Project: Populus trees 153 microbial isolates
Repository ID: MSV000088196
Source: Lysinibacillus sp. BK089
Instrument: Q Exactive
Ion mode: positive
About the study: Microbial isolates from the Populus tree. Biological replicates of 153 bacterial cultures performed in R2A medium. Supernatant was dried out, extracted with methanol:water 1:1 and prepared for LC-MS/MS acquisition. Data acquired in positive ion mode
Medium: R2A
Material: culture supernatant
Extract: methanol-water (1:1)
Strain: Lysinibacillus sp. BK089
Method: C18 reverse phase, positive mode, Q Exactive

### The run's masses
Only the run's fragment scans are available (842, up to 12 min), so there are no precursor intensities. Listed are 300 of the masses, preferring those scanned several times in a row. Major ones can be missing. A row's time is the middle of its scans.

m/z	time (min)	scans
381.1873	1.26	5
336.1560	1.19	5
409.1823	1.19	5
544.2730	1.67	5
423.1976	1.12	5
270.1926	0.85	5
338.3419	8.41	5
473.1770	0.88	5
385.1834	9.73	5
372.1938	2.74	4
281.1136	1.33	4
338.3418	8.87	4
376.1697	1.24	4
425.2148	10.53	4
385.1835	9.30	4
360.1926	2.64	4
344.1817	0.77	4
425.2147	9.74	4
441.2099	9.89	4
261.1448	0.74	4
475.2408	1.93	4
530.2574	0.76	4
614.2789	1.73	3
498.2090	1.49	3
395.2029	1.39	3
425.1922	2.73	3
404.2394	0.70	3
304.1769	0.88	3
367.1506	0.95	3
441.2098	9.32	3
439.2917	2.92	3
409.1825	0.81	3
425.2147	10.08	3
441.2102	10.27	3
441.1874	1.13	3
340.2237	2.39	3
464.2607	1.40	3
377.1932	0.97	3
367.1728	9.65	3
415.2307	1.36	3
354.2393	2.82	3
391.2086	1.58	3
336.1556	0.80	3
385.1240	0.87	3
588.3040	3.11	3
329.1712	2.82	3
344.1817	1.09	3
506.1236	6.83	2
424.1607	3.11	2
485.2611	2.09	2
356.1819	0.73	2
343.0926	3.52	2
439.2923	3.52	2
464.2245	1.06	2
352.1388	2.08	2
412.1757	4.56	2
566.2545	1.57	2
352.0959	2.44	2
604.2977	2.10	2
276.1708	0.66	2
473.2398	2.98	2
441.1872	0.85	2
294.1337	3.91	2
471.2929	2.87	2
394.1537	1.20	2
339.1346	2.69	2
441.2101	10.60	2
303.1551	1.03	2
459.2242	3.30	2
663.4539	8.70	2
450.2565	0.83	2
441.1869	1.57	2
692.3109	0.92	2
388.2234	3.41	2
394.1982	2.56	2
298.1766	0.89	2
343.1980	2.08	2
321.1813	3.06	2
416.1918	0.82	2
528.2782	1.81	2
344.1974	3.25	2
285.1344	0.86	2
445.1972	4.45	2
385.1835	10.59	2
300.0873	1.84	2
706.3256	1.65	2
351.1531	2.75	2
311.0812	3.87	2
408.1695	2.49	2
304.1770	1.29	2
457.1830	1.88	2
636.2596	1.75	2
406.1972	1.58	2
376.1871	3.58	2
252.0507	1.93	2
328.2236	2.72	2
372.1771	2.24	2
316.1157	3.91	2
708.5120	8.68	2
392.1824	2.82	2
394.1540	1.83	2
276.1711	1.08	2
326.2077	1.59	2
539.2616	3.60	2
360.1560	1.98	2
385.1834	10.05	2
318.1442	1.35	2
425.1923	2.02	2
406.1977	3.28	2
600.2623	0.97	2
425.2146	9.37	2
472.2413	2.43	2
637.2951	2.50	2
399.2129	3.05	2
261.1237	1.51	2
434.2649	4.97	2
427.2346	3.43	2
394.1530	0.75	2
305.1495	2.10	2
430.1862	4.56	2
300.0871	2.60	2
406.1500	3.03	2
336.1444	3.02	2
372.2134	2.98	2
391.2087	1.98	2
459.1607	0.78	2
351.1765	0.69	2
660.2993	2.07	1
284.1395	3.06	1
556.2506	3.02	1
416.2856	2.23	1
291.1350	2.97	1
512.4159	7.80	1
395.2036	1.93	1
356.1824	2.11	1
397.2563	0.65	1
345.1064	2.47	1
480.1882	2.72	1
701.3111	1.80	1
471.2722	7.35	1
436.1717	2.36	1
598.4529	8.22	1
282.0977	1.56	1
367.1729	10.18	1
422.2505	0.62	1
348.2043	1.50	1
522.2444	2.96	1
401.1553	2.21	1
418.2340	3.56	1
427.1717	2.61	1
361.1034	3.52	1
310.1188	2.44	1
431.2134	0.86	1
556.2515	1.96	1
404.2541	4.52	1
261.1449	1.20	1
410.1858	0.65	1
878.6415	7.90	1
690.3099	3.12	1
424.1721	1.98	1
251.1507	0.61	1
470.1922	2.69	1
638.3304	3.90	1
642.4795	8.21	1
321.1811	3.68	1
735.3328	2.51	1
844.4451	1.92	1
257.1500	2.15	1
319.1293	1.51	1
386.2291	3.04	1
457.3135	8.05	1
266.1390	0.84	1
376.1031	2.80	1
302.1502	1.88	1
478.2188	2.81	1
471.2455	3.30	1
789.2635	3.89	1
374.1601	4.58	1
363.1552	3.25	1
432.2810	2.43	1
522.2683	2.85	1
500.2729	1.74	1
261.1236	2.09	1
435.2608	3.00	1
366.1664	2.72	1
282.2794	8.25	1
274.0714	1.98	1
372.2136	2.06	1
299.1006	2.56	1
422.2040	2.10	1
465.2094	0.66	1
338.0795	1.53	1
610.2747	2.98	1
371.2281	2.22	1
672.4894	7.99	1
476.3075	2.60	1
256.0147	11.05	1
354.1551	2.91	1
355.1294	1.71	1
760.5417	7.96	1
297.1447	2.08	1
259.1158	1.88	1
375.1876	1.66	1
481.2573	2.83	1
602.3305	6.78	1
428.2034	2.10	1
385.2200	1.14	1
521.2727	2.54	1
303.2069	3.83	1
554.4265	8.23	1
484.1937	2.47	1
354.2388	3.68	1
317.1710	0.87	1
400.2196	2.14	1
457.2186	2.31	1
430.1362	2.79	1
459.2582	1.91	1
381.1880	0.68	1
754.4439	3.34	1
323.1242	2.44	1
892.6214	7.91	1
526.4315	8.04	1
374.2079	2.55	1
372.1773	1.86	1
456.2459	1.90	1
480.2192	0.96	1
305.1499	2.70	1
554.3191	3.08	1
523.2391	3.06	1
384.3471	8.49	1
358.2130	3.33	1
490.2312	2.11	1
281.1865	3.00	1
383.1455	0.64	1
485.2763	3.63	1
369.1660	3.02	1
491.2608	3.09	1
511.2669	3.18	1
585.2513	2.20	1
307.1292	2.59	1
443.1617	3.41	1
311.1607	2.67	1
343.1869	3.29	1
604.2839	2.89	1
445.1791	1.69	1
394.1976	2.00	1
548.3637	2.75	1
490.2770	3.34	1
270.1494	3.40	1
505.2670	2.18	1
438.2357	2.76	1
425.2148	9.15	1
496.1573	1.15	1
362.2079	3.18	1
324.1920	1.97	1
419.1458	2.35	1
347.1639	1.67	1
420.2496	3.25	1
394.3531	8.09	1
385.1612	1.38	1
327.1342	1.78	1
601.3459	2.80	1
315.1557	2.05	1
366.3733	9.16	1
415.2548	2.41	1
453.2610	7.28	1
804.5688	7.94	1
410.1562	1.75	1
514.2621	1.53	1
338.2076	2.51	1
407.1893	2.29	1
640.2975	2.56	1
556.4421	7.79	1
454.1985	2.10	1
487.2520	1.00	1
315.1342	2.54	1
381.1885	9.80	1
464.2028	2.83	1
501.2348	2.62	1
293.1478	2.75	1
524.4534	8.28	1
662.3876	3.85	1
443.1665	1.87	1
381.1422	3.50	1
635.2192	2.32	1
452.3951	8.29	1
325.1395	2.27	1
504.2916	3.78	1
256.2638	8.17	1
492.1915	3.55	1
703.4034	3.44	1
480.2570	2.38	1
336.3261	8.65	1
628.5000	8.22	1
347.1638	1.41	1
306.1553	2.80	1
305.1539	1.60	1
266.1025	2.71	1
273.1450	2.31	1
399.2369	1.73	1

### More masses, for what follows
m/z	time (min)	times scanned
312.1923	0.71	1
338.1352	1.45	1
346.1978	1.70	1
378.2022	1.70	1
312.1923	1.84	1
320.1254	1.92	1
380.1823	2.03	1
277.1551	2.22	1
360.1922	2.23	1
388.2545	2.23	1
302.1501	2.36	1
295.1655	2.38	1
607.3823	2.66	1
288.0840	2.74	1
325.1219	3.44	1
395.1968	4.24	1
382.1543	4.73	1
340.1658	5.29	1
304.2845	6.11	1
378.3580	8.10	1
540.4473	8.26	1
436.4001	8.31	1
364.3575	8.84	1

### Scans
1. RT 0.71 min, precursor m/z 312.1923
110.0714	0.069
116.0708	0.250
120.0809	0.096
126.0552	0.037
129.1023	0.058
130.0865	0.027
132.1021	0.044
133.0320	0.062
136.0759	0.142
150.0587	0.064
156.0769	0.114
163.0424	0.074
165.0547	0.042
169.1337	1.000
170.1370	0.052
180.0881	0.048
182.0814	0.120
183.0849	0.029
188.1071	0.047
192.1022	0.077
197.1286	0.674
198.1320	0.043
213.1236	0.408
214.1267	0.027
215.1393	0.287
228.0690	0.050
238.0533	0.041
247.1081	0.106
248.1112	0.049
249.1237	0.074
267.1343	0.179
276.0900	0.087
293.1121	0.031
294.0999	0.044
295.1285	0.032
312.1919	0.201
[M+H]+ of C15H25N3O4; a weak lead is Val-pro-pro, CC(C)C(N)C(=O)N1CCCC1C(=O)N1CCCC1C(=O)O or something close to it. This scan alone may not settle the call. Confidence 0.69.
Possible structures for C15H25N3O4 [M+H]+ (probability):
Val-pro-pro, CC(C)C(N)C(=O)N1CCCC1C(=O)N1CCCC1C(=O)O: 0.16
none of these: 0.84
Assigned peaks:
312.1919 C15H26N3O4+ (precursor)
267.1343 C13H19N2O4+
249.1237 C13H17N2O3+
215.1393 C10H19N2O3+
213.1236 C10H17N2O3+
197.1286 C10H17N2O2+
192.1022 C11H14NO2+
188.1071 C12H14NO+
182.0814 C9H12NO3+
169.1337 C9H17N2O+
165.0547 C9H9O3+
156.0769 C6H10N3O2+
136.0759 C8H10NO+
132.1021 C6H14NO2+
116.0708 C5H10NO2+
110.0714 C5H8N3+

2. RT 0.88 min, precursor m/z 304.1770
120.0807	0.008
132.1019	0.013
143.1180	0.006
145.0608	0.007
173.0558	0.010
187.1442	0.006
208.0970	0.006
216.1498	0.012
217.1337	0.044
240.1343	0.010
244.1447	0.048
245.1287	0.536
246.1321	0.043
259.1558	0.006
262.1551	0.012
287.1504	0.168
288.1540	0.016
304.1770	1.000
[M+H]+ of C15H21N5O2; a weak lead is N=C(N)NCCCC1NC(=O)C(Cc2ccccc2)NC1=O or something close to it. Confidence 0.65. Class: Carboxylic acids and derivatives.
Assigned peaks:
304.1770 C15H22N5O2+ (precursor)
287.1504 C15H19N4O2+
245.1287 C14H17N2O2+
244.1447 C14H18N3O+
217.1337 C13H17N2O+

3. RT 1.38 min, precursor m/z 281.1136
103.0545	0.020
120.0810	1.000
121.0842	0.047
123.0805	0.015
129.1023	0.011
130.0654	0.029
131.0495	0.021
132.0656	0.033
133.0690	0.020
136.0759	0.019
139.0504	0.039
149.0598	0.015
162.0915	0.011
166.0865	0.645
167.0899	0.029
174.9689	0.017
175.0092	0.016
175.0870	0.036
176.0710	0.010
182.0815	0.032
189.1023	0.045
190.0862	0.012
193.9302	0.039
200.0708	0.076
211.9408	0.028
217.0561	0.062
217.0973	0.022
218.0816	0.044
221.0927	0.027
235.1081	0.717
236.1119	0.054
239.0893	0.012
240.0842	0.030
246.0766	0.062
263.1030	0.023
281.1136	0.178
Formula C13H16N2O5, ion [M+H]+. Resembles Asp-Phe (NC(CC(=O)O)C(O)=NC(Cc1ccccc1)C(=O)O) but not peak for peak; possibly an isomer. Compound class: Organic acids and derivatives / Carboxylic acids and derivatives.
Assigned peaks:
281.1136 C13H17N2O5+ (precursor)
246.0766 C13H12NO4+
235.1081 C12H15N2O3+
221.0927 C11H13N2O3+
217.0973 C12H13N2O2+
200.0708 C12H10NO2+
175.0870 C10H11N2O+
166.0865 C9H12NO2+
149.0598 C9H9O2+
131.0495 C9H7O+
130.0654 C9H8N+
103.0545 C8H7+

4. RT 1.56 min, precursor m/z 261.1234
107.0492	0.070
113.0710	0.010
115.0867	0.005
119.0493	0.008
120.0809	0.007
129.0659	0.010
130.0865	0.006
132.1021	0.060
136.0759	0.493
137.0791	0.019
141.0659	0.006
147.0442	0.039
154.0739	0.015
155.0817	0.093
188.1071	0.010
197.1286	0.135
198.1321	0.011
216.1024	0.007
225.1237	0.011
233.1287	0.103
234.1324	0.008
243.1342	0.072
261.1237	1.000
[M+H]+ of C14H16N2O3; probably cyclo(tyrosyl-prolyl), O=C1NC(Cc2ccc(O)cc2)C(=O)N2CCCC12 or a near isomer. Confidence 0.82. Class: Carboxylic acids and derivatives.
Assigned peaks:
261.1237 C14H17N2O3+ (precursor)
233.1287 C13H17N2O2+
155.0817 C7H11N2O2+
147.0442 C9H7O2+
136.0759 C8H10NO+
107.0492 C7H7O+

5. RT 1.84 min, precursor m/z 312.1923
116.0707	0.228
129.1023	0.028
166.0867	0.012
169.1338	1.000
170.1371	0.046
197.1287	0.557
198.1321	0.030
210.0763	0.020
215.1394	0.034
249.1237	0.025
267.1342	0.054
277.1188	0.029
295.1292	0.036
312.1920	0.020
[M+H]+ of C15H25N3O4; a weak lead is Pro-Val-Pro, CC(C)C(NC(=O)C1CCCN1)C(=O)N1CCCC1C(=O)O or something close to it. Confidence 0.52. Class: Carboxylic acids and derivatives.
Possible structures for C15H25N3O4 [M+H]+ (probability):
Pro-Val-Pro, CC(C)C(NC(=O)C1CCCN1)C(=O)N1CCCC1C(=O)O: 0.29
Val-pro-pro, CC(C)C(N)C(=O)N1CCCC1C(=O)N1CCCC1C(=O)O: 0.11
none of these: 0.60
Assigned peaks:
312.1920 C15H26N3O4+ (precursor)
267.1342 C13H19N2O4+
197.1287 C10H17N2O2+
169.1338 C9H17N2O+
116.0707 C5H10NO2+

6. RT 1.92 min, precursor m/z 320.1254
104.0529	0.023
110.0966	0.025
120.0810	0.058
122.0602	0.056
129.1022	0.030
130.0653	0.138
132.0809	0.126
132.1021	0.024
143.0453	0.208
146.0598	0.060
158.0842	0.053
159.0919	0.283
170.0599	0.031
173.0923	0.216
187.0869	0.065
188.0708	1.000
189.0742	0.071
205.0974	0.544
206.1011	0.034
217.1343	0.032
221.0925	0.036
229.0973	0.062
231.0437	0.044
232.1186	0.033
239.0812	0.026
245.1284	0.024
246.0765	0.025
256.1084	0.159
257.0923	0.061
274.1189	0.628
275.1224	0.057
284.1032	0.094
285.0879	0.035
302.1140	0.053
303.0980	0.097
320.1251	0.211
[M+H]+ of C15H17N3O5; a weak lead is aspartyltryptophan, NC(CC(=O)O)C(=O)NC(Cc1c[nH]c2ccccc12)C(=O)O or something close to it. Confidence 0.53. Class: Carboxylic acids and derivatives.
Assigned peaks:
320.1251 C15H18N3O5+ (precursor)
303.0980 C15H15N2O5+
302.1140 C15H16N3O4+
284.1032 C15H14N3O3+
274.1189 C14H16N3O3+
257.0923 C14H13N2O3+
256.1084 C14H14N3O2+
229.0973 C13H13N2O2+
205.0974 C11H13N2O2+
188.0708 C11H10NO2+
187.0869 C11H11N2O+
173.0923 C7H13N2O3+
159.0919 C10H11N2+
146.0598 C9H8NO+
143.0453 C5H7N2O3+
132.0809 C9H10N+
130.0653 C9H8N+
122.0602 C7H8NO+

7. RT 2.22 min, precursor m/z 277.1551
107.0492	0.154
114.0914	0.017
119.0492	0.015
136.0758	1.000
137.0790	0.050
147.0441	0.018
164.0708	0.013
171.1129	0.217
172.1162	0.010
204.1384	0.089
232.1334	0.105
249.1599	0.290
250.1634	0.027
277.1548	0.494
C15H20N2O3, [M+H]+: Cyclo(Tyr-Leu) or an isomer (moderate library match). CC(C)CC1NC(=O)C(Cc2ccc(O)cc2)NC1=O.
Assigned peaks:
277.1548 C15H21N2O3+ (precursor)
249.1599 C14H21N2O2+
232.1334 C14H18NO2+
171.1129 C8H15N2O2+
136.0758 C8H10NO+
107.0492 C7H7O+

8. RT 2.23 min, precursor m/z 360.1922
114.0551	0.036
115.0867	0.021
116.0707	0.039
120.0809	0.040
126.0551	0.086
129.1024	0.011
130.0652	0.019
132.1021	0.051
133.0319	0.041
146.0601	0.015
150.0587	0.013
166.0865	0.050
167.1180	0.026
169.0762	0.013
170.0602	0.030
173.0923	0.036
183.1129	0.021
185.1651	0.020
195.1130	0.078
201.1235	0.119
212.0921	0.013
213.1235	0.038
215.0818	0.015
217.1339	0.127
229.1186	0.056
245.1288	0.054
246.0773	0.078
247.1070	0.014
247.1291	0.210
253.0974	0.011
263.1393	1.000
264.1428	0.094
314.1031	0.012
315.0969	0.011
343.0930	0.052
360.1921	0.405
[M+H]+ of C19H25N3O4; a weak lead is Pro-Pro-Phe, O=C(O)C(Cc1ccccc1)NC(=O)C1CCCN1C(=O)C1CCCN1 or something close to it. Confidence 0.53. Class: Polypeptides.
Assigned peaks:
360.1921 C19H26N3O4+ (precursor)
263.1393 C14H19N2O3+
246.0773 C13H12NO4+
245.1288 C14H17N2O2+
229.1186 C10H17N2O4+
217.1339 C13H17N2O+
201.1235 C9H17N2O3+
195.1130 C10H15N2O2+
166.0865 C9H12NO2+
132.1021 C6H14NO2+
126.0551 C6H8NO2+

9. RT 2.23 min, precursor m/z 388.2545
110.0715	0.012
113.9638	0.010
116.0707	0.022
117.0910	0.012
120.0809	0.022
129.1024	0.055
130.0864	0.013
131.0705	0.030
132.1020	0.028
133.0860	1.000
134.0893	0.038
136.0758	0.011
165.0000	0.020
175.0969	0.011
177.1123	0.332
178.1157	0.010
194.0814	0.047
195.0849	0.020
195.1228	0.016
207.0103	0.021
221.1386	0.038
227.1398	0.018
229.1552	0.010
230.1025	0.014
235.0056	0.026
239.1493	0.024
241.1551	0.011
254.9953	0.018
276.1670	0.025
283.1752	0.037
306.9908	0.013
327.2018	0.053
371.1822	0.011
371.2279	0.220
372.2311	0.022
[M+NH4]+ of C16H34O9, probably Octaethylene glycol, OCCOCCOCCOCCOCCOCCOCCOCCO. Confidence 0.90. Class: Organooxygen compounds.
Possible structures for C16H34O9 [M+NH4]+ (probability):
Octaethylene glycol, OCCOCCOCCOCCOCCOCCOCCOCCO: 0.90
none of these: 0.10
Assigned peaks:
371.2279 C16H35O9+
327.2018 C14H31O8+ (*OCCOCCOCCOCCOCCOCCOCCO)
194.0814 C10H12NO3+
177.1123 C8H17O4+ (*CCOCCOCCOCCO)
133.0860 C6H13O3+ (*CCOCCOCCO)

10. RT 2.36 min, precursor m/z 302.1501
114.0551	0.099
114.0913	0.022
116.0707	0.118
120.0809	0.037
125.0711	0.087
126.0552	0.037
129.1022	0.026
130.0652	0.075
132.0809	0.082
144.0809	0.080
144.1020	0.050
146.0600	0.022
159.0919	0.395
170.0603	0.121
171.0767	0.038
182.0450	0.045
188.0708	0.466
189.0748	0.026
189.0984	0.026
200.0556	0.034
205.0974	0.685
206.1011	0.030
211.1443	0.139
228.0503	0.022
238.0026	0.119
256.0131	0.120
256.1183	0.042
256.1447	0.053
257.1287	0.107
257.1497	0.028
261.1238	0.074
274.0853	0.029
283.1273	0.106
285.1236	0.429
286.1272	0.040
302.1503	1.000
[M+H]+ of C16H19N3O3; a weak lead is prolyltryptophan, O=C(O)C(Cc1c[nH]c2ccccc12)NC(=O)C1CCCN1 or something close to it. Confidence 0.51. Class: Carboxylic acids and derivatives.
Possible structures for C16H19N3O3 [M+H]+ (probability):
prolyltryptophan, O=C(O)C(Cc1c[nH]c2ccccc12)NC(=O)C1CCCN1: 0.35
none of these: 0.65
Assigned peaks:
302.1503 C16H20N3O3+ (precursor)
285.1236 C16H17N2O3+
261.1238 C14H17N2O3+
257.1287 C15H17N2O2+
256.1447 C15H18N3O+
205.0974 C11H13N2O2+
188.0708 C11H10NO2+
171.0767 C7H11N2O3+
170.0603 C11H8NO+
159.0919 C10H11N2+
144.1020 C7H14NO2+
144.0809 C10H10N+
132.0809 C9H10N+
130.0652 C9H8N+
126.0552 C6H8NO2+
125.0711 C6H9N2O+
116.0707 C5H10NO2+
114.0551 C5H8NO2+

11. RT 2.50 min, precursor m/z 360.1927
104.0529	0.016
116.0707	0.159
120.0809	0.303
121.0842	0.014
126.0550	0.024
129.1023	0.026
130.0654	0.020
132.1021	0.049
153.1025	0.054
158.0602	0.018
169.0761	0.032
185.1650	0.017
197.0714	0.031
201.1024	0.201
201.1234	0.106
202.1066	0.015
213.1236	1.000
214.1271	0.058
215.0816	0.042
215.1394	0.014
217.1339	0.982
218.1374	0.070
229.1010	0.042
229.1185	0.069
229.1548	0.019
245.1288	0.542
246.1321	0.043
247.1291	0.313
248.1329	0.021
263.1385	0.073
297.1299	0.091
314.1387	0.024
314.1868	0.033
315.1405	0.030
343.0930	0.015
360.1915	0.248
[M+H]+ of C19H25N3O4; probably Phe-Pro-Pro, NC(Cc1ccccc1)C(=O)N1CCCC1C(=O)N1CCCC1C(=O)O or a near isomer. Confidence 0.74. Class: Polypeptides.
Assigned peaks:
360.1915 C19H26N3O4+ (precursor)
263.1385 C14H19N2O3+
245.1288 C14H17N2O2+
229.1185 C10H17N2O4+
229.1010 C18H13+
217.1339 C13H17N2O+
215.0816 C12H11N2O2+
213.1236 C10H17N2O3+
201.1234 C9H17N2O3+
201.1024 C12H13N2O+
153.1025 C8H13N2O+
132.1021 C6H14NO2+
116.0707 C5H10NO2+

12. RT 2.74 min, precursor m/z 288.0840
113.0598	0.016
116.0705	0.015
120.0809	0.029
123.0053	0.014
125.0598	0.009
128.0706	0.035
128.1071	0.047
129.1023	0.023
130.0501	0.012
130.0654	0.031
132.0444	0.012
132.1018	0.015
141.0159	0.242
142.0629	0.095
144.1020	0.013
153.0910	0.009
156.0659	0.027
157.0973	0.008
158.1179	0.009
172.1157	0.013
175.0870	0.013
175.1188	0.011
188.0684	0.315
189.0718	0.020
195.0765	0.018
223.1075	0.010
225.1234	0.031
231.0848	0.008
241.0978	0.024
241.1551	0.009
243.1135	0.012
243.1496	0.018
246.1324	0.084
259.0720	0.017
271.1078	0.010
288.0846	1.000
[M+Na]+ of C13H15NO5, probably N-succinyl-phenylalanine, O=C(O)CCC(=O)NC(Cc1ccccc1)C(=O)O. Confidence 0.71. Class: Carboxylic acids and derivatives.
Possible structures for C13H15NO5 [M+Na]+ (probability):
N-succinyl-phenylalanine, O=C(O)CCC(=O)NC(Cc1ccccc1)C(=O)O: 0.71
none of these: 0.29
Assigned peaks:
288.0846 C13H15NNaO5+ (precursor)
188.0684 C9H11NNaO2+
156.0659 C7H10NO3+
142.0629 C8H9NNa+
141.0159 C4H6NaO4+
130.0654 C9H8N+
128.0706 C6H10NO2+
123.0053 C4H4NaO3+
116.0705 C5H10NO2+
113.0598 C6H9O2+

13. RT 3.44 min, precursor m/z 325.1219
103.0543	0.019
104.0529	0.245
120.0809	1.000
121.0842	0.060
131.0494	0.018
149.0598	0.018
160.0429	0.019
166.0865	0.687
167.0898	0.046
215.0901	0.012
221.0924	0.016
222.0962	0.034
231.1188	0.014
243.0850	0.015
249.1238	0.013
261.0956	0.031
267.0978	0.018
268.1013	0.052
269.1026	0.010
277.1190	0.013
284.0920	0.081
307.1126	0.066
[M+H]+ of C15H20N2O4S; probably N-formylmethionylphenylalanine, CSCCC(NC=O)C(=O)NC(Cc1ccccc1)C(=O)O or a near isomer. Confidence 0.74. Class: Carboxylic acids and derivatives.
Assigned peaks:
307.1126 C15H19N2O3S+
268.1013 C13H18NO3S+
166.0865 C9H12NO2+
104.0529 C4H10NS+

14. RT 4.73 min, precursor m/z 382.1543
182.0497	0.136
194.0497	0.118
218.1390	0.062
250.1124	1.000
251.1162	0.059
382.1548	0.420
[M+H]+ of C16H23N5O4S, probably CSc1nc(NCC=C(C)C)c2ncn(C3OC(CO)C(O)C3O)c2n1. Confidence 0.74. Class: Purine nucleosides.
Possible structures for C16H23N5O4S [M+H]+ (probability):
CSc1nc(NCC=C(C)C)c2ncn(C3OC(CO)C(O)C3O)c2n1: 0.74
none of these: 0.26
Assigned peaks:
382.1548 C16H24N5O4S+ (precursor)
250.1124 C11H16N5S+ (*n1cnc2c(NCC=C(C)C)nc(SC)nc21)
218.1390 C10H20NO4+
194.0497 C7H8N5S+
182.0497 C6H8N5S+

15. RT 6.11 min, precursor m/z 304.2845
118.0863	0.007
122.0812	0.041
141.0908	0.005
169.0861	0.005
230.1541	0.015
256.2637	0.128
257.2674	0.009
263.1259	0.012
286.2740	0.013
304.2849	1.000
[M+H]+ of C17H37NO3; a weak lead is N,N-bis(2-hydroxyethyl)tridecan-1-amine oxide, CCCCCCCCCCCCC[N+]([O-])(CCO)CCO or something close to it. Confidence 0.68. Class: Organonitrogen compounds.
Assigned peaks:
304.2849 C17H38NO3+ (precursor)
286.2740 C17H36NO2+
256.2637 C16H34NO+
122.0812 C4H12NO3+
118.0863 C5H12NO2+

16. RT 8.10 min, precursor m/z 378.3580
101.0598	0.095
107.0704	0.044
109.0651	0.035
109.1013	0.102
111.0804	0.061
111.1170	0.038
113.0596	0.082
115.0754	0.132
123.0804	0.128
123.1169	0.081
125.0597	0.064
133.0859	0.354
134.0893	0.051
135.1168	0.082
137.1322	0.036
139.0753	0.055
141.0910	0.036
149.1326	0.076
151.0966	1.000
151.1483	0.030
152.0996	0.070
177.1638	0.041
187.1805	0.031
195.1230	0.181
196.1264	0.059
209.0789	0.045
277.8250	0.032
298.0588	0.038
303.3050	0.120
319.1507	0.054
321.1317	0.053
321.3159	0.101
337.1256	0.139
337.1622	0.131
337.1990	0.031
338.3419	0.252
[M+NH4]+ of C21H44O4; a weak lead is 2-[2-(2-pentadecoxyethoxy)ethoxy]ethanol, CCCCCCCCCCCCCCCOCCOCCOCCO or something close to it. Confidence 0.54.
Assigned peaks:
177.1638 C13H21+
151.0966 C6H15O4+
149.1326 C11H17+
135.1168 C10H15+
123.1169 C9H15+
123.0804 C8H11O+
115.0754 C6H11O2+
113.0596 C6H9O2+
111.0804 C7H11O+
109.1013 C8H13+
107.0704 C4H11O3+
101.0598 C5H9O2+

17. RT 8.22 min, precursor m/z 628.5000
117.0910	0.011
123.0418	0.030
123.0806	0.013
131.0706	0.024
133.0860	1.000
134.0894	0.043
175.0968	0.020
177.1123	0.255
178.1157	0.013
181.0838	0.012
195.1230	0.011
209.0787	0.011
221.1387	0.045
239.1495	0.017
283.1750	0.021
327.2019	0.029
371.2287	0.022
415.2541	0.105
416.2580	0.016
[M+NH4]+ of C32H66O10; a weak lead is CCCCCCCCCCCCCCOCCOCCOCCOCCOCCOCCOCCOCCOCCO or something close to it. Confidence 0.52. Class: Organooxygen compounds.
Assigned peaks:
415.2541 C18H39O10+
221.1387 C10H21O5+
177.1123 C8H17O4+
133.0860 C6H13O3+

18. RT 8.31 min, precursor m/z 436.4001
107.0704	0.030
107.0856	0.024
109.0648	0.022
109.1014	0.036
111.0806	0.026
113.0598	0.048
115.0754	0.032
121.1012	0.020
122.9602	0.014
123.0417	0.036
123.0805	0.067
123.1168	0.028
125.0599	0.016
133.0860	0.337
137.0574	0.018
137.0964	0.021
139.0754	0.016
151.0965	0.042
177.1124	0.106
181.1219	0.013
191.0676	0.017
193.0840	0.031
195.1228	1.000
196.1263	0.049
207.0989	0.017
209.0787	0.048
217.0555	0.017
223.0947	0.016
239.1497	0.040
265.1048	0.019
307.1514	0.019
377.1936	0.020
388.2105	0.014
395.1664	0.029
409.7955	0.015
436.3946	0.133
[M+NH4]+ of C24H50O5; a weak lead is 2-[2-[2-(2-hexadecoxyethoxy)ethoxy]ethoxy]ethanol, CCCCCCCCCCCCCCCCOCCOCCOCCOCCO or something close to it. Confidence 0.68. Class: Organooxygen compounds.
Assigned peaks:
195.1228 C8H19O5+
151.0965 C6H15O4+
123.0805 C8H11O+
113.0598 C6H9O2+

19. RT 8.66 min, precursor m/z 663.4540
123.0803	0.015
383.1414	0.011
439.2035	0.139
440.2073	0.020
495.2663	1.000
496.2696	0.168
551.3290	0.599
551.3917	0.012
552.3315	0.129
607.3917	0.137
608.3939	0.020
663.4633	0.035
[M+H]+ of C42H63O4P, probably Tris(2,4-di-tert-butylphenyl)phosphate, CC(C)(C)c1ccc(OP(=O)(Oc2ccc(C(C)(C)C)cc2C(C)(C)C)Oc2ccc(C(C)(C)C)cc2C(C)(C)C)c(C(C)(C)C)c1. Confidence 0.84.
Possible structures for C42H63O4P [M+H]+ (probability):
Tris(2,4-di-tert-butylphenyl)phosphate, CC(C)(C)c1ccc(OP(=O)(Oc2ccc(C(C)(C)C)cc2C(C)(C)C)Oc2ccc(C(C)(C)C)cc2C(C)(C)C)c(C(C)(C)C)c1: 0.84
none of these: 0.16
Assigned peaks:
607.3917 C38H56O4P+
551.3290 C34H48O4P+
495.2663 C30H40O4P+
439.2035 C26H32O4P+

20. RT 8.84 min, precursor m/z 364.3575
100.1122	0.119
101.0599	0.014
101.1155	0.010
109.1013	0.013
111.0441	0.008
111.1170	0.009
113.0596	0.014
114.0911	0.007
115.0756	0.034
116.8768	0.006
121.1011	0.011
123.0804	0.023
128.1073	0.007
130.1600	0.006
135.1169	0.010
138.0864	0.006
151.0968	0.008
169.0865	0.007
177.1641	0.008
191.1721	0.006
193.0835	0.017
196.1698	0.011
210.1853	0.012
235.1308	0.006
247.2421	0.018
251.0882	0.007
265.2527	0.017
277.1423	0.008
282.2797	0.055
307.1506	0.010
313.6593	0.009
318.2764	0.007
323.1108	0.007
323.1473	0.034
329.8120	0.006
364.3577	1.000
A weak lead: FA 18:1 amide of cyclohexylamine, C24H45NO, [M+H]+. Confidence 0.51.
Assigned peaks:
364.3577 C24H46NO+ (precursor)
282.2797 C18H36NO+
265.2527 C18H33O+
247.2421 C18H31+
210.1853 C13H24NO+
196.1698 C12H22NO+
177.1641 C13H21+
135.1169 C10H15+
130.1600 C8H20N+
128.1073 C7H14NO+
123.0804 C8H11O+
121.1011 C9H13+
114.0911 C6H12NO+
111.1170 C8H15+
109.1013 C8H13+
100.1122 C6H14N+

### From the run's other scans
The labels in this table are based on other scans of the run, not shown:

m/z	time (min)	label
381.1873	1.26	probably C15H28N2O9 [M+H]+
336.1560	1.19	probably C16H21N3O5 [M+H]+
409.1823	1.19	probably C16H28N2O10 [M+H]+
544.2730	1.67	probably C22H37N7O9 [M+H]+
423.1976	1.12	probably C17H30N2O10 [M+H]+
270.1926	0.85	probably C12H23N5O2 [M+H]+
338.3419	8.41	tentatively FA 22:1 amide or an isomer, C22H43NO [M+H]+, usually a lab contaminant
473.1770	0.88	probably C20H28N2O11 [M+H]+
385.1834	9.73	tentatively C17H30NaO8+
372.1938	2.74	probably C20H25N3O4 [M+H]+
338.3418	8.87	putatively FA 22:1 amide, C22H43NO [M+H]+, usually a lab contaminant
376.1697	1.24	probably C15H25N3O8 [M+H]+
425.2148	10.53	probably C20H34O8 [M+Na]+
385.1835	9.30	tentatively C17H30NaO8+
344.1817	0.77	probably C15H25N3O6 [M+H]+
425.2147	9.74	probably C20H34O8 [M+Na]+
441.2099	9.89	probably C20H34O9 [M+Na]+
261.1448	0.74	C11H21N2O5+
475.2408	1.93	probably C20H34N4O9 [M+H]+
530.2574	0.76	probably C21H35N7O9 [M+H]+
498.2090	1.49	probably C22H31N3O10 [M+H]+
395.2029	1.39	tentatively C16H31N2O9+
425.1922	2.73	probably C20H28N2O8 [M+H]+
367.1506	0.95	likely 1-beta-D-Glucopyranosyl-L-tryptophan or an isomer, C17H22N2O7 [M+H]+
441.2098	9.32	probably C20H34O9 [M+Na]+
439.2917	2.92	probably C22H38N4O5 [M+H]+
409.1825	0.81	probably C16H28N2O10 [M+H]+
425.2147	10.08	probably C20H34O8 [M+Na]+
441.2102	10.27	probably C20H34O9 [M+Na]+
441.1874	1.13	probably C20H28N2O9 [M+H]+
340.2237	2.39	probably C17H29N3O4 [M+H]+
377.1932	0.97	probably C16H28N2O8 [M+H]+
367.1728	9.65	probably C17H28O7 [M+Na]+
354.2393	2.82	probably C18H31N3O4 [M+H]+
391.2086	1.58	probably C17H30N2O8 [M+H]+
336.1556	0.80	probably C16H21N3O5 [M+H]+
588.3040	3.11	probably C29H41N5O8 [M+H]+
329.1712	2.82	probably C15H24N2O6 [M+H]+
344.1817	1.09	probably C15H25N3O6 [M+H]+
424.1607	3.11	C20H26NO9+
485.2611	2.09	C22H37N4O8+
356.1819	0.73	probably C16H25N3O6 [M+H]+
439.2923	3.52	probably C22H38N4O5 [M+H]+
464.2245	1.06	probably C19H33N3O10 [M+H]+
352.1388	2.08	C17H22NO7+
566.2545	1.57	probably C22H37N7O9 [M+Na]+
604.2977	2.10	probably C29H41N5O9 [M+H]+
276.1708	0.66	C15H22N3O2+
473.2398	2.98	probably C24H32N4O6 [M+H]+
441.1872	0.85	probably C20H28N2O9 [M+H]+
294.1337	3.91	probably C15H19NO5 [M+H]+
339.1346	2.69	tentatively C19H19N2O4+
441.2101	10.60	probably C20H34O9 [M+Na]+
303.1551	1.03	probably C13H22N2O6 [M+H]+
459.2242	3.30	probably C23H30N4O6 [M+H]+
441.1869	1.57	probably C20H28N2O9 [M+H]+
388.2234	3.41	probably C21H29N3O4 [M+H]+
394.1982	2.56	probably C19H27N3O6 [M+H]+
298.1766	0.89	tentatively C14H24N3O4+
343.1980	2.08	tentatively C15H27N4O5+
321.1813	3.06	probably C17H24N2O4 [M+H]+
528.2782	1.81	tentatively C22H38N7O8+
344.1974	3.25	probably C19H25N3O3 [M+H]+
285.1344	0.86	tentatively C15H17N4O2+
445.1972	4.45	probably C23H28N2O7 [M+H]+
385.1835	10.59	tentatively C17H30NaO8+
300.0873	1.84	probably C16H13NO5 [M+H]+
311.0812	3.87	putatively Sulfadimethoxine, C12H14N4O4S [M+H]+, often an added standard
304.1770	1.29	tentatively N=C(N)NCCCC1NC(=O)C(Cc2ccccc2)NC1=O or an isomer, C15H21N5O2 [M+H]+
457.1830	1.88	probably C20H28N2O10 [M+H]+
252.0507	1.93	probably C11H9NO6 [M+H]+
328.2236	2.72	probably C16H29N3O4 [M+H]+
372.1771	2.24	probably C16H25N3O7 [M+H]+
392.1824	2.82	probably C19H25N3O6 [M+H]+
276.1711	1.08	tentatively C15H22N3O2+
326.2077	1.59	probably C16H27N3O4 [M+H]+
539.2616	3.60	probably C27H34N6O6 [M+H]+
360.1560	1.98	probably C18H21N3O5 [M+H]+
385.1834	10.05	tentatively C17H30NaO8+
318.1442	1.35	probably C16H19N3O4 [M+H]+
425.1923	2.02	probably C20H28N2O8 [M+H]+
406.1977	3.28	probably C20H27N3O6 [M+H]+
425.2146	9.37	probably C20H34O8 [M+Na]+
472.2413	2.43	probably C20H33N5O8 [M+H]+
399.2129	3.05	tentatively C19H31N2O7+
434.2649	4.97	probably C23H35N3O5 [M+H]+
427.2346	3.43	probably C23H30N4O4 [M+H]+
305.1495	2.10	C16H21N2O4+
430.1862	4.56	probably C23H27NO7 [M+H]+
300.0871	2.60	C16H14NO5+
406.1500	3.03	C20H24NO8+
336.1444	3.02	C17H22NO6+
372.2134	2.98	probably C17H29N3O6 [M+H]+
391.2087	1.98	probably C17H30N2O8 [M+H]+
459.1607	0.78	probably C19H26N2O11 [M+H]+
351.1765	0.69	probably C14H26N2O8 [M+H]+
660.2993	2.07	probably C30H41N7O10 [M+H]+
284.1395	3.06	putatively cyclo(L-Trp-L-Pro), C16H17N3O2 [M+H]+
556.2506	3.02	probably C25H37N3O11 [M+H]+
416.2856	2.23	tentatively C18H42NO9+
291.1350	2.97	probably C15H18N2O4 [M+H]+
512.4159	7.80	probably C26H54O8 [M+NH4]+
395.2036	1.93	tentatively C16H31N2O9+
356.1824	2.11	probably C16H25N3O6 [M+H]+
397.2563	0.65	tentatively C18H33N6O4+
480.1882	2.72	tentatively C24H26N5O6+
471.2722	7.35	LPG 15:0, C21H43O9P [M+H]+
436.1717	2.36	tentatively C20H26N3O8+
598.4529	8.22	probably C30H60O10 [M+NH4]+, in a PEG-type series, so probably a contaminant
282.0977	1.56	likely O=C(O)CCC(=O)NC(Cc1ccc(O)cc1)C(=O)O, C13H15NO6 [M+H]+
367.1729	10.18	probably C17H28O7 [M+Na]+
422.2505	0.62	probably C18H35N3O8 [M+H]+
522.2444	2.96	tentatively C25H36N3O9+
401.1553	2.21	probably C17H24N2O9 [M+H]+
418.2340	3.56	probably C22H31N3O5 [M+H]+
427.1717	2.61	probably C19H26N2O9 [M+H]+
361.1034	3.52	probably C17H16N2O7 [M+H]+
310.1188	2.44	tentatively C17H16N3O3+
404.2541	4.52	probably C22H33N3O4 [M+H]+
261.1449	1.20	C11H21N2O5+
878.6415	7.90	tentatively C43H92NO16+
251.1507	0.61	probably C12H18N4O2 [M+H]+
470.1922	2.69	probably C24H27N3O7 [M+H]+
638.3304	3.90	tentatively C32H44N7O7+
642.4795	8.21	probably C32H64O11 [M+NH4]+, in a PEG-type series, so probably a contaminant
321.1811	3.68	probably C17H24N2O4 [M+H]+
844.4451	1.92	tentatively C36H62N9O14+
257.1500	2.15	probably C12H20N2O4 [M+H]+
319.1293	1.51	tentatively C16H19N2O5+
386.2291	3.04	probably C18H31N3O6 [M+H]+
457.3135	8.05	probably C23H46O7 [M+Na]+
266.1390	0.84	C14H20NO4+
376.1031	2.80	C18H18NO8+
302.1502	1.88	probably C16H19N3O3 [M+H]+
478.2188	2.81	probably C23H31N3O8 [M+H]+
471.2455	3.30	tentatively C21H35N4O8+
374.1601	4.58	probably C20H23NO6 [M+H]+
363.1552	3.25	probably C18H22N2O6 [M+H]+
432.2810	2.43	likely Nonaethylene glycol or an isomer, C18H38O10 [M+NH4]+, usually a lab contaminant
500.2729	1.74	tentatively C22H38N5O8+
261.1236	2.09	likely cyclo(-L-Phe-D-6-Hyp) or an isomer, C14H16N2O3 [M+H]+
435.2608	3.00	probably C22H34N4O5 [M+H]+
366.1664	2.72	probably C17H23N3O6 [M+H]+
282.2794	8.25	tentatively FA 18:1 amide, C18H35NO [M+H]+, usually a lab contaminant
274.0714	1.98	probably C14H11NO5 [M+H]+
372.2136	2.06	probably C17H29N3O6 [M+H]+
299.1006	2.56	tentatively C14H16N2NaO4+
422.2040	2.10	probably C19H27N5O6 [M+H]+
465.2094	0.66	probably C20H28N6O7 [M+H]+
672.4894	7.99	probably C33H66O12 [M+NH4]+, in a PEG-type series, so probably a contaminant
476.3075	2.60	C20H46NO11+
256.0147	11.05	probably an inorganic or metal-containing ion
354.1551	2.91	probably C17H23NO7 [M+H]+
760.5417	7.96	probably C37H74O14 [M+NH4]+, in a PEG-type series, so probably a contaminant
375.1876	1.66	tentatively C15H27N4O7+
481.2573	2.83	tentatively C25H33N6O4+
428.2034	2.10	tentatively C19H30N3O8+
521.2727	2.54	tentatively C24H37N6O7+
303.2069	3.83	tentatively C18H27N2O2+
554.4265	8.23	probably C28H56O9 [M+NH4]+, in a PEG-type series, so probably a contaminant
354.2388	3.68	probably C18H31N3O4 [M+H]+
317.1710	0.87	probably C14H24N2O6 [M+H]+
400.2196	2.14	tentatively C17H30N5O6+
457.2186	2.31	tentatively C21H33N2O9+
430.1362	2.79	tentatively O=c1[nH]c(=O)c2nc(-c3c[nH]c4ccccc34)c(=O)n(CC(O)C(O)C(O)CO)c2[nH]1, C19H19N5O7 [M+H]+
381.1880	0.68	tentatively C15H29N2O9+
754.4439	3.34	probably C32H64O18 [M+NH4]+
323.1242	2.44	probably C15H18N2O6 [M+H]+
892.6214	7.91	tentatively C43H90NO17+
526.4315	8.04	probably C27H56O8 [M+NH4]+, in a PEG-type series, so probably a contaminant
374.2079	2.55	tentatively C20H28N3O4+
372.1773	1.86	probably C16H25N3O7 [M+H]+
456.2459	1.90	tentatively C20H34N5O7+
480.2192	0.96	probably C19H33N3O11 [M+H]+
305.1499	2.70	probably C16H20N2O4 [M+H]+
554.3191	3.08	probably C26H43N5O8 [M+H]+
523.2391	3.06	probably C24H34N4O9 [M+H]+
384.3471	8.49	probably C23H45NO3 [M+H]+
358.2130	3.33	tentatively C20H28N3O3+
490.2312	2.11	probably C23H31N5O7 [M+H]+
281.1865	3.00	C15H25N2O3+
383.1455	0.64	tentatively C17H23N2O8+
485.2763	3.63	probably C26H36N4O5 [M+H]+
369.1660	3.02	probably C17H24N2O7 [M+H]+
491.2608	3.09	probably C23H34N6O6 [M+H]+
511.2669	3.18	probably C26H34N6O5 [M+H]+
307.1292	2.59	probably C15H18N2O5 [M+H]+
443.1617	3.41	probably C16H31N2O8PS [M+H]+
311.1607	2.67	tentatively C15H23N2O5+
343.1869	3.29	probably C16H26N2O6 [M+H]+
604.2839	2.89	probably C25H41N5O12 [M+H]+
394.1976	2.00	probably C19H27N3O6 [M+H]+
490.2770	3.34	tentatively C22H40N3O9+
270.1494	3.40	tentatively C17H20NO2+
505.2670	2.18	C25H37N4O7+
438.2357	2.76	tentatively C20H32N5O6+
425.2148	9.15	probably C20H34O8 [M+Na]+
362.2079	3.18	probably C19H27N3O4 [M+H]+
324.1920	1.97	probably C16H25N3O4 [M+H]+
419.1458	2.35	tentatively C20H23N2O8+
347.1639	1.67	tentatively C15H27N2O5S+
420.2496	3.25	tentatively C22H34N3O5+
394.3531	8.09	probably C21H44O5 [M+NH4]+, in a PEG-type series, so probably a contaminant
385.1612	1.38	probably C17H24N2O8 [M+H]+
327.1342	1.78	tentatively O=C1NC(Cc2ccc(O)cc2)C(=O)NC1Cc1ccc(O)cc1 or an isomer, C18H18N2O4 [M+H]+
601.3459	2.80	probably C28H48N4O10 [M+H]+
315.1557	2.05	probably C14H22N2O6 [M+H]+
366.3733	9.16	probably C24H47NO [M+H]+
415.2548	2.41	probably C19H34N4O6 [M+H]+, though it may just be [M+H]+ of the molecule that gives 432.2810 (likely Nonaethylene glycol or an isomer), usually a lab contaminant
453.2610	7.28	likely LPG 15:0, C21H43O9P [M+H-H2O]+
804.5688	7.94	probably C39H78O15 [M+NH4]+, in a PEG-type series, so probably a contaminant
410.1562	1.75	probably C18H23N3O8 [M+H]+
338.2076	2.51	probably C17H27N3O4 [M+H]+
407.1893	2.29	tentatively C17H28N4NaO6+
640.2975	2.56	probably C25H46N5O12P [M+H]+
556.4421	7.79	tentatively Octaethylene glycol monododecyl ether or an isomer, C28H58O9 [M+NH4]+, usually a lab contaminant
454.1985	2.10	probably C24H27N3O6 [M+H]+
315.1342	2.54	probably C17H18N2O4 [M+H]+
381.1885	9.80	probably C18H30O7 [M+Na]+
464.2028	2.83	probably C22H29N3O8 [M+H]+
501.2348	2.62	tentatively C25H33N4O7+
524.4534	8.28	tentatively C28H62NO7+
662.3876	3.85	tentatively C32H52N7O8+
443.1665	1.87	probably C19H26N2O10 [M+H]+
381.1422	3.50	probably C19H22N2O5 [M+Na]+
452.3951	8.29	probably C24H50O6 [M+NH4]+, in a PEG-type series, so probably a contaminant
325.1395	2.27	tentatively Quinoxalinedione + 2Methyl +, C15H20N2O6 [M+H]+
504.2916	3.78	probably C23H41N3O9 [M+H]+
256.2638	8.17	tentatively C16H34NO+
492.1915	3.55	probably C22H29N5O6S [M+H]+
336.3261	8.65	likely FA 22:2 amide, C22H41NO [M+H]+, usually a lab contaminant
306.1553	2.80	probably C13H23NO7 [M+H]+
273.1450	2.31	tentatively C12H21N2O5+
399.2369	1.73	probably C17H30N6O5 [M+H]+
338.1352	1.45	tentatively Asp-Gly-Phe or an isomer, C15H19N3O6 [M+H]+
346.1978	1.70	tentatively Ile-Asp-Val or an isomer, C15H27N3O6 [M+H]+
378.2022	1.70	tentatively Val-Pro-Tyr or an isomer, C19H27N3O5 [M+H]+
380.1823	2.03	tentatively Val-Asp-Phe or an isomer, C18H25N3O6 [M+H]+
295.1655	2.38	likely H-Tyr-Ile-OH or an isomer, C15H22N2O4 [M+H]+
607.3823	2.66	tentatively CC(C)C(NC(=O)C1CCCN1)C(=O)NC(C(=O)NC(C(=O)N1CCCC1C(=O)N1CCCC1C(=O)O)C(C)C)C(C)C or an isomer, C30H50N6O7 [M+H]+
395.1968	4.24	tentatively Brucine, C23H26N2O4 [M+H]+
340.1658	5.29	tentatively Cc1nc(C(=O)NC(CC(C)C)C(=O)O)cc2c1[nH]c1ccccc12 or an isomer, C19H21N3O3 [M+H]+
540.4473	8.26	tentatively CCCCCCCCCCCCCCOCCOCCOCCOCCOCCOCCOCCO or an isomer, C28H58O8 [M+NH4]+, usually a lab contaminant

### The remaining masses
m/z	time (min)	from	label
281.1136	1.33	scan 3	tentatively Asp-Phe or an isomer, C13H16N2O5 [M+H]+
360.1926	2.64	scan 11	likely Phe-Pro-Pro or an isomer, C19H25N3O4 [M+H]+
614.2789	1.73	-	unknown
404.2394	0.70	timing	probably [M+H-H2O]+ of the molecule that gives 422.2505 (C18H35N3O8)
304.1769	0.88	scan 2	tentatively N=C(N)NCCCC1NC(=O)C(Cc2ccccc2)NC1=O or an isomer, C15H21N5O2 [M+H]+
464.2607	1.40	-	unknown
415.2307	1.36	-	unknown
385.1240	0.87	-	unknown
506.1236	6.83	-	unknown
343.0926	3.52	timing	probably [M+H-H2O]+ of the molecule that gives 361.1034 (C17H16N2O7)
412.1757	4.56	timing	probably [M+H-H2O]+ of the molecule that gives 430.1862 (C23H27NO7)
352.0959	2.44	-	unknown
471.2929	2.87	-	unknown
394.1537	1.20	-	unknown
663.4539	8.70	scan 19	likely Tris(2,4-di-tert-butylphenyl)phosphate, C42H63O4P [M+H]+, usually a lab contaminant
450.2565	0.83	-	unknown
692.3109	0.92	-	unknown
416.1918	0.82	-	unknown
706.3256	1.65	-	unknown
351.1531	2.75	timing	probably [M+Na]+ of the molecule that gives 329.1712 (C15H24N2O6)
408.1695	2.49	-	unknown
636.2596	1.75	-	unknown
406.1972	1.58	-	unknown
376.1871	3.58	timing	probably [M+NH4]+ of the molecule that gives 381.1422 (C19H22N2O5)
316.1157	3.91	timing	probably [M+Na]+ of the molecule that gives 294.1337 (C15H19NO5)
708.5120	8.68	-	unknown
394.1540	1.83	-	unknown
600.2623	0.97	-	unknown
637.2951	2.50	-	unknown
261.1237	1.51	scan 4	likely cyclo(tyrosyl-prolyl) or an isomer, C14H16N2O3 [M+H]+
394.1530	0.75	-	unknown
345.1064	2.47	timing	probably [M+Na]+ of the molecule that gives 323.1242 (C15H18N2O6)
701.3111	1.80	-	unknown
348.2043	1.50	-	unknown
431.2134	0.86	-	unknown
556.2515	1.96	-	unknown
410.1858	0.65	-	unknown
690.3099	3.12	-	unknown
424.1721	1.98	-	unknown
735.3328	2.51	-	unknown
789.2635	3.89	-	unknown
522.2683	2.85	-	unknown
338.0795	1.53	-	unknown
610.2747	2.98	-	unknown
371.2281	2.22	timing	probably [M+H]+ of the molecule that gives 388.2545 (likely Octaethylene glycol), usually a lab contaminant
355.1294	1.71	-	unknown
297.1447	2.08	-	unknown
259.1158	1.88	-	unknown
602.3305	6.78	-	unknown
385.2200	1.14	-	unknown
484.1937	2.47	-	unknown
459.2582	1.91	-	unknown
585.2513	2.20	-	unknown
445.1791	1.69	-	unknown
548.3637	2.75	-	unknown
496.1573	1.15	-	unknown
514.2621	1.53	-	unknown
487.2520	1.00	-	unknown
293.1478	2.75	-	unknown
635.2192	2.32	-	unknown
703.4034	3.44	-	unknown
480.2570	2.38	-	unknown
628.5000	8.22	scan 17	tentatively CCCCCCCCCCCCCCOCCOCCOCCOCCOCCOCCOCCOCCOCCO or an isomer, C32H66O10 [M+NH4]+, usually a lab contaminant
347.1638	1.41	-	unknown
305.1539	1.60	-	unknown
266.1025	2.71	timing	probably [M+H]+ of the molecule that gives 288.0840 (likely N-succinyl-phenylalanine)
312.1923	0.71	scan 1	tentatively Val-pro-pro or an isomer, C15H25N3O4 [M+H]+
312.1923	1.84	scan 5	tentatively Pro-Val-Pro or an isomer, C15H25N3O4 [M+H]+
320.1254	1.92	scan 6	tentatively aspartyltryptophan or an isomer, C15H17N3O5 [M+H]+
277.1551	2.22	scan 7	tentatively Cyclo(Tyr-Leu) or an isomer, C15H20N2O3 [M+H]+
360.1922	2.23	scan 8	tentatively Pro-Pro-Phe or an isomer, C19H25N3O4 [M+H]+
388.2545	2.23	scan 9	likely Octaethylene glycol, C16H34O9 [M+NH4]+, usually a lab contaminant
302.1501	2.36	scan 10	tentatively prolyltryptophan or an isomer, C16H19N3O3 [M+H]+
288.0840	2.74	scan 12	likely N-succinyl-phenylalanine, C13H15NO5 [M+Na]+
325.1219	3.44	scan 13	likely N-formylmethionylphenylalanine or an isomer, C15H20N2O4S [M+H]+
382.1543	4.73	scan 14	likely CSc1nc(NCC=C(C)C)c2ncn(C3OC(CO)C(O)C3O)c2n1, C16H23N5O4S [M+H]+
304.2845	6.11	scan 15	tentatively N,N-bis(2-hydroxyethyl)tridecan-1-amine oxide or an isomer, C17H37NO3 [M+H]+, usually a lab contaminant
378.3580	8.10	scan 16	tentatively 2-[2-(2-pentadecoxyethoxy)ethoxy]ethanol or an isomer, C21H44O4 [M+NH4]+, usually a lab contaminant
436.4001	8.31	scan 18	tentatively 2-[2-[2-(2-hexadecoxyethoxy)ethoxy]ethoxy]ethanol or an isomer, C24H50O5 [M+NH4]+, usually a lab contaminant
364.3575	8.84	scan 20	tentatively FA 18:1 amide of cyclohexylamine, C24H45NO [M+H]+, usually a lab contaminant

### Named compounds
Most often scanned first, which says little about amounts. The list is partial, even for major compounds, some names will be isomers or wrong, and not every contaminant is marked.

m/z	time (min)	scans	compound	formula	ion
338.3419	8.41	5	tentatively FA 22:1 amide or an isomer, usually a lab contaminant	C22H43NO	[M+H]+
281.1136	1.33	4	tentatively Asp-Phe or an isomer	C13H16N2O5	[M+H]+
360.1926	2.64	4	likely Phe-Pro-Pro or an isomer	C19H25N3O4	[M+H]+
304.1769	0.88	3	tentatively N=C(N)NCCCC1NC(=O)C(Cc2ccccc2)NC1=O or an isomer	C15H21N5O2	[M+H]+
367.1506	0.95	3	likely 1-beta-D-Glucopyranosyl-L-tryptophan or an isomer	C17H22N2O7	[M+H]+
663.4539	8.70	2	likely Tris(2,4-di-tert-butylphenyl)phosphate, usually a lab contaminant	C42H63O4P	[M+H]+
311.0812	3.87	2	putatively Sulfadimethoxine, often an added standard	C12H14N4O4S	[M+H]+
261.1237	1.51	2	likely cyclo(tyrosyl-prolyl) or an isomer	C14H16N2O3	[M+H]+
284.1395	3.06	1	putatively cyclo(L-Trp-L-Pro)	C16H17N3O2	[M+H]+
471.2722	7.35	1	LPG 15:0	C21H43O9P	[M+H]+
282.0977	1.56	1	likely O=C(O)CCC(=O)NC(Cc1ccc(O)cc1)C(=O)O	C13H15NO6	[M+H]+
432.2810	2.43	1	likely Nonaethylene glycol or an isomer, usually a lab contaminant	C18H38O10	[M+NH4]+
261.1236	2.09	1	likely cyclo(-L-Phe-D-6-Hyp) or an isomer	C14H16N2O3	[M+H]+
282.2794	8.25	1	tentatively FA 18:1 amide, usually a lab contaminant	C18H35NO	[M+H]+
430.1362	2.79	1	tentatively O=c1[nH]c(=O)c2nc(-c3c[nH]c4ccccc34)c(=O)n(CC(O)C(O)C(O)CO)c2[nH]1	C19H19N5O7	[M+H]+
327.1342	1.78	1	tentatively O=C1NC(Cc2ccc(O)cc2)C(=O)NC1Cc1ccc(O)cc1 or an isomer	C18H18N2O4	[M+H]+
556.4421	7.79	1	tentatively Octaethylene glycol monododecyl ether or an isomer, usually a lab contaminant	C28H58O9	[M+NH4]+
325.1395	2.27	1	tentatively Quinoxalinedione + 2Methyl +	C15H20N2O6	[M+H]+
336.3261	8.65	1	likely FA 22:2 amide, usually a lab contaminant	C22H41NO	[M+H]+
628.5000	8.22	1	tentatively CCCCCCCCCCCCCCOCCOCCOCCOCCOCCOCCOCCOCCOCCO or an isomer, usually a lab contaminant	C32H66O10	[M+NH4]+
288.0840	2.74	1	likely N-succinyl-phenylalanine	C13H15NO5	[M+Na]+
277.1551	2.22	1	tentatively Cyclo(Tyr-Leu) or an isomer	C15H20N2O3	[M+H]+
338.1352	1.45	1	tentatively Asp-Gly-Phe or an isomer	C15H19N3O6	[M+H]+
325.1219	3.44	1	likely N-formylmethionylphenylalanine or an isomer	C15H20N2O4S	[M+H]+
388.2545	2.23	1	likely Octaethylene glycol, usually a lab contaminant	C16H34O9	[M+NH4]+
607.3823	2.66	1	tentatively CC(C)C(NC(=O)C1CCCN1)C(=O)NC(C(=O)NC(C(=O)N1CCCC1C(=O)N1CCCC1C(=O)O)C(C)C)C(C)C or an isomer	C30H50N6O7	[M+H]+
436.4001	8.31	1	tentatively 2-[2-[2-(2-hexadecoxyethoxy)ethoxy]ethoxy]ethanol or an isomer, usually a lab contaminant	C24H50O5	[M+NH4]+
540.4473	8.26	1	tentatively CCCCCCCCCCCCCCOCCOCCOCCOCCOCCOCCOCCO or an isomer, usually a lab contaminant	C28H58O8	[M+NH4]+
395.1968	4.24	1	tentatively Brucine	C23H26N2O4	[M+H]+
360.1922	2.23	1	tentatively Pro-Pro-Phe or an isomer	C19H25N3O4	[M+H]+
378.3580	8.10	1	tentatively 2-[2-(2-pentadecoxyethoxy)ethoxy]ethanol or an isomer, usually a lab contaminant	C21H44O4	[M+NH4]+
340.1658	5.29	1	tentatively Cc1nc(C(=O)NC(CC(C)C)C(=O)O)cc2c1[nH]c1ccccc12 or an isomer	C19H21N3O3	[M+H]+
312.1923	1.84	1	tentatively Pro-Val-Pro or an isomer	C15H25N3O4	[M+H]+
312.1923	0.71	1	tentatively Val-pro-pro or an isomer	C15H25N3O4	[M+H]+
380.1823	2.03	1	tentatively Val-Asp-Phe or an isomer	C18H25N3O6	[M+H]+
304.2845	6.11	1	tentatively N,N-bis(2-hydroxyethyl)tridecan-1-amine oxide or an isomer, usually a lab contaminant	C17H37NO3	[M+H]+
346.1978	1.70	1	tentatively Ile-Asp-Val or an isomer	C15H27N3O6	[M+H]+
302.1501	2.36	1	tentatively prolyltryptophan or an isomer	C16H19N3O3	[M+H]+
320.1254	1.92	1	tentatively aspartyltryptophan or an isomer	C15H17N3O5	[M+H]+
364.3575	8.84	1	tentatively FA 18:1 amide of cyclohexylamine, usually a lab contaminant	C24H45NO	[M+H]+
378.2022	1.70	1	tentatively Val-Pro-Tyr or an isomer	C19H27N3O5	[M+H]+
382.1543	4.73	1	likely CSc1nc(NCC=C(C)C)c2ncn(C3OC(CO)C(O)C3O)c2n1	C16H23N5O4S	[M+H]+
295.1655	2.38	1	likely H-Tyr-Ile-OH or an isomer	C15H22N2O4	[M+H]+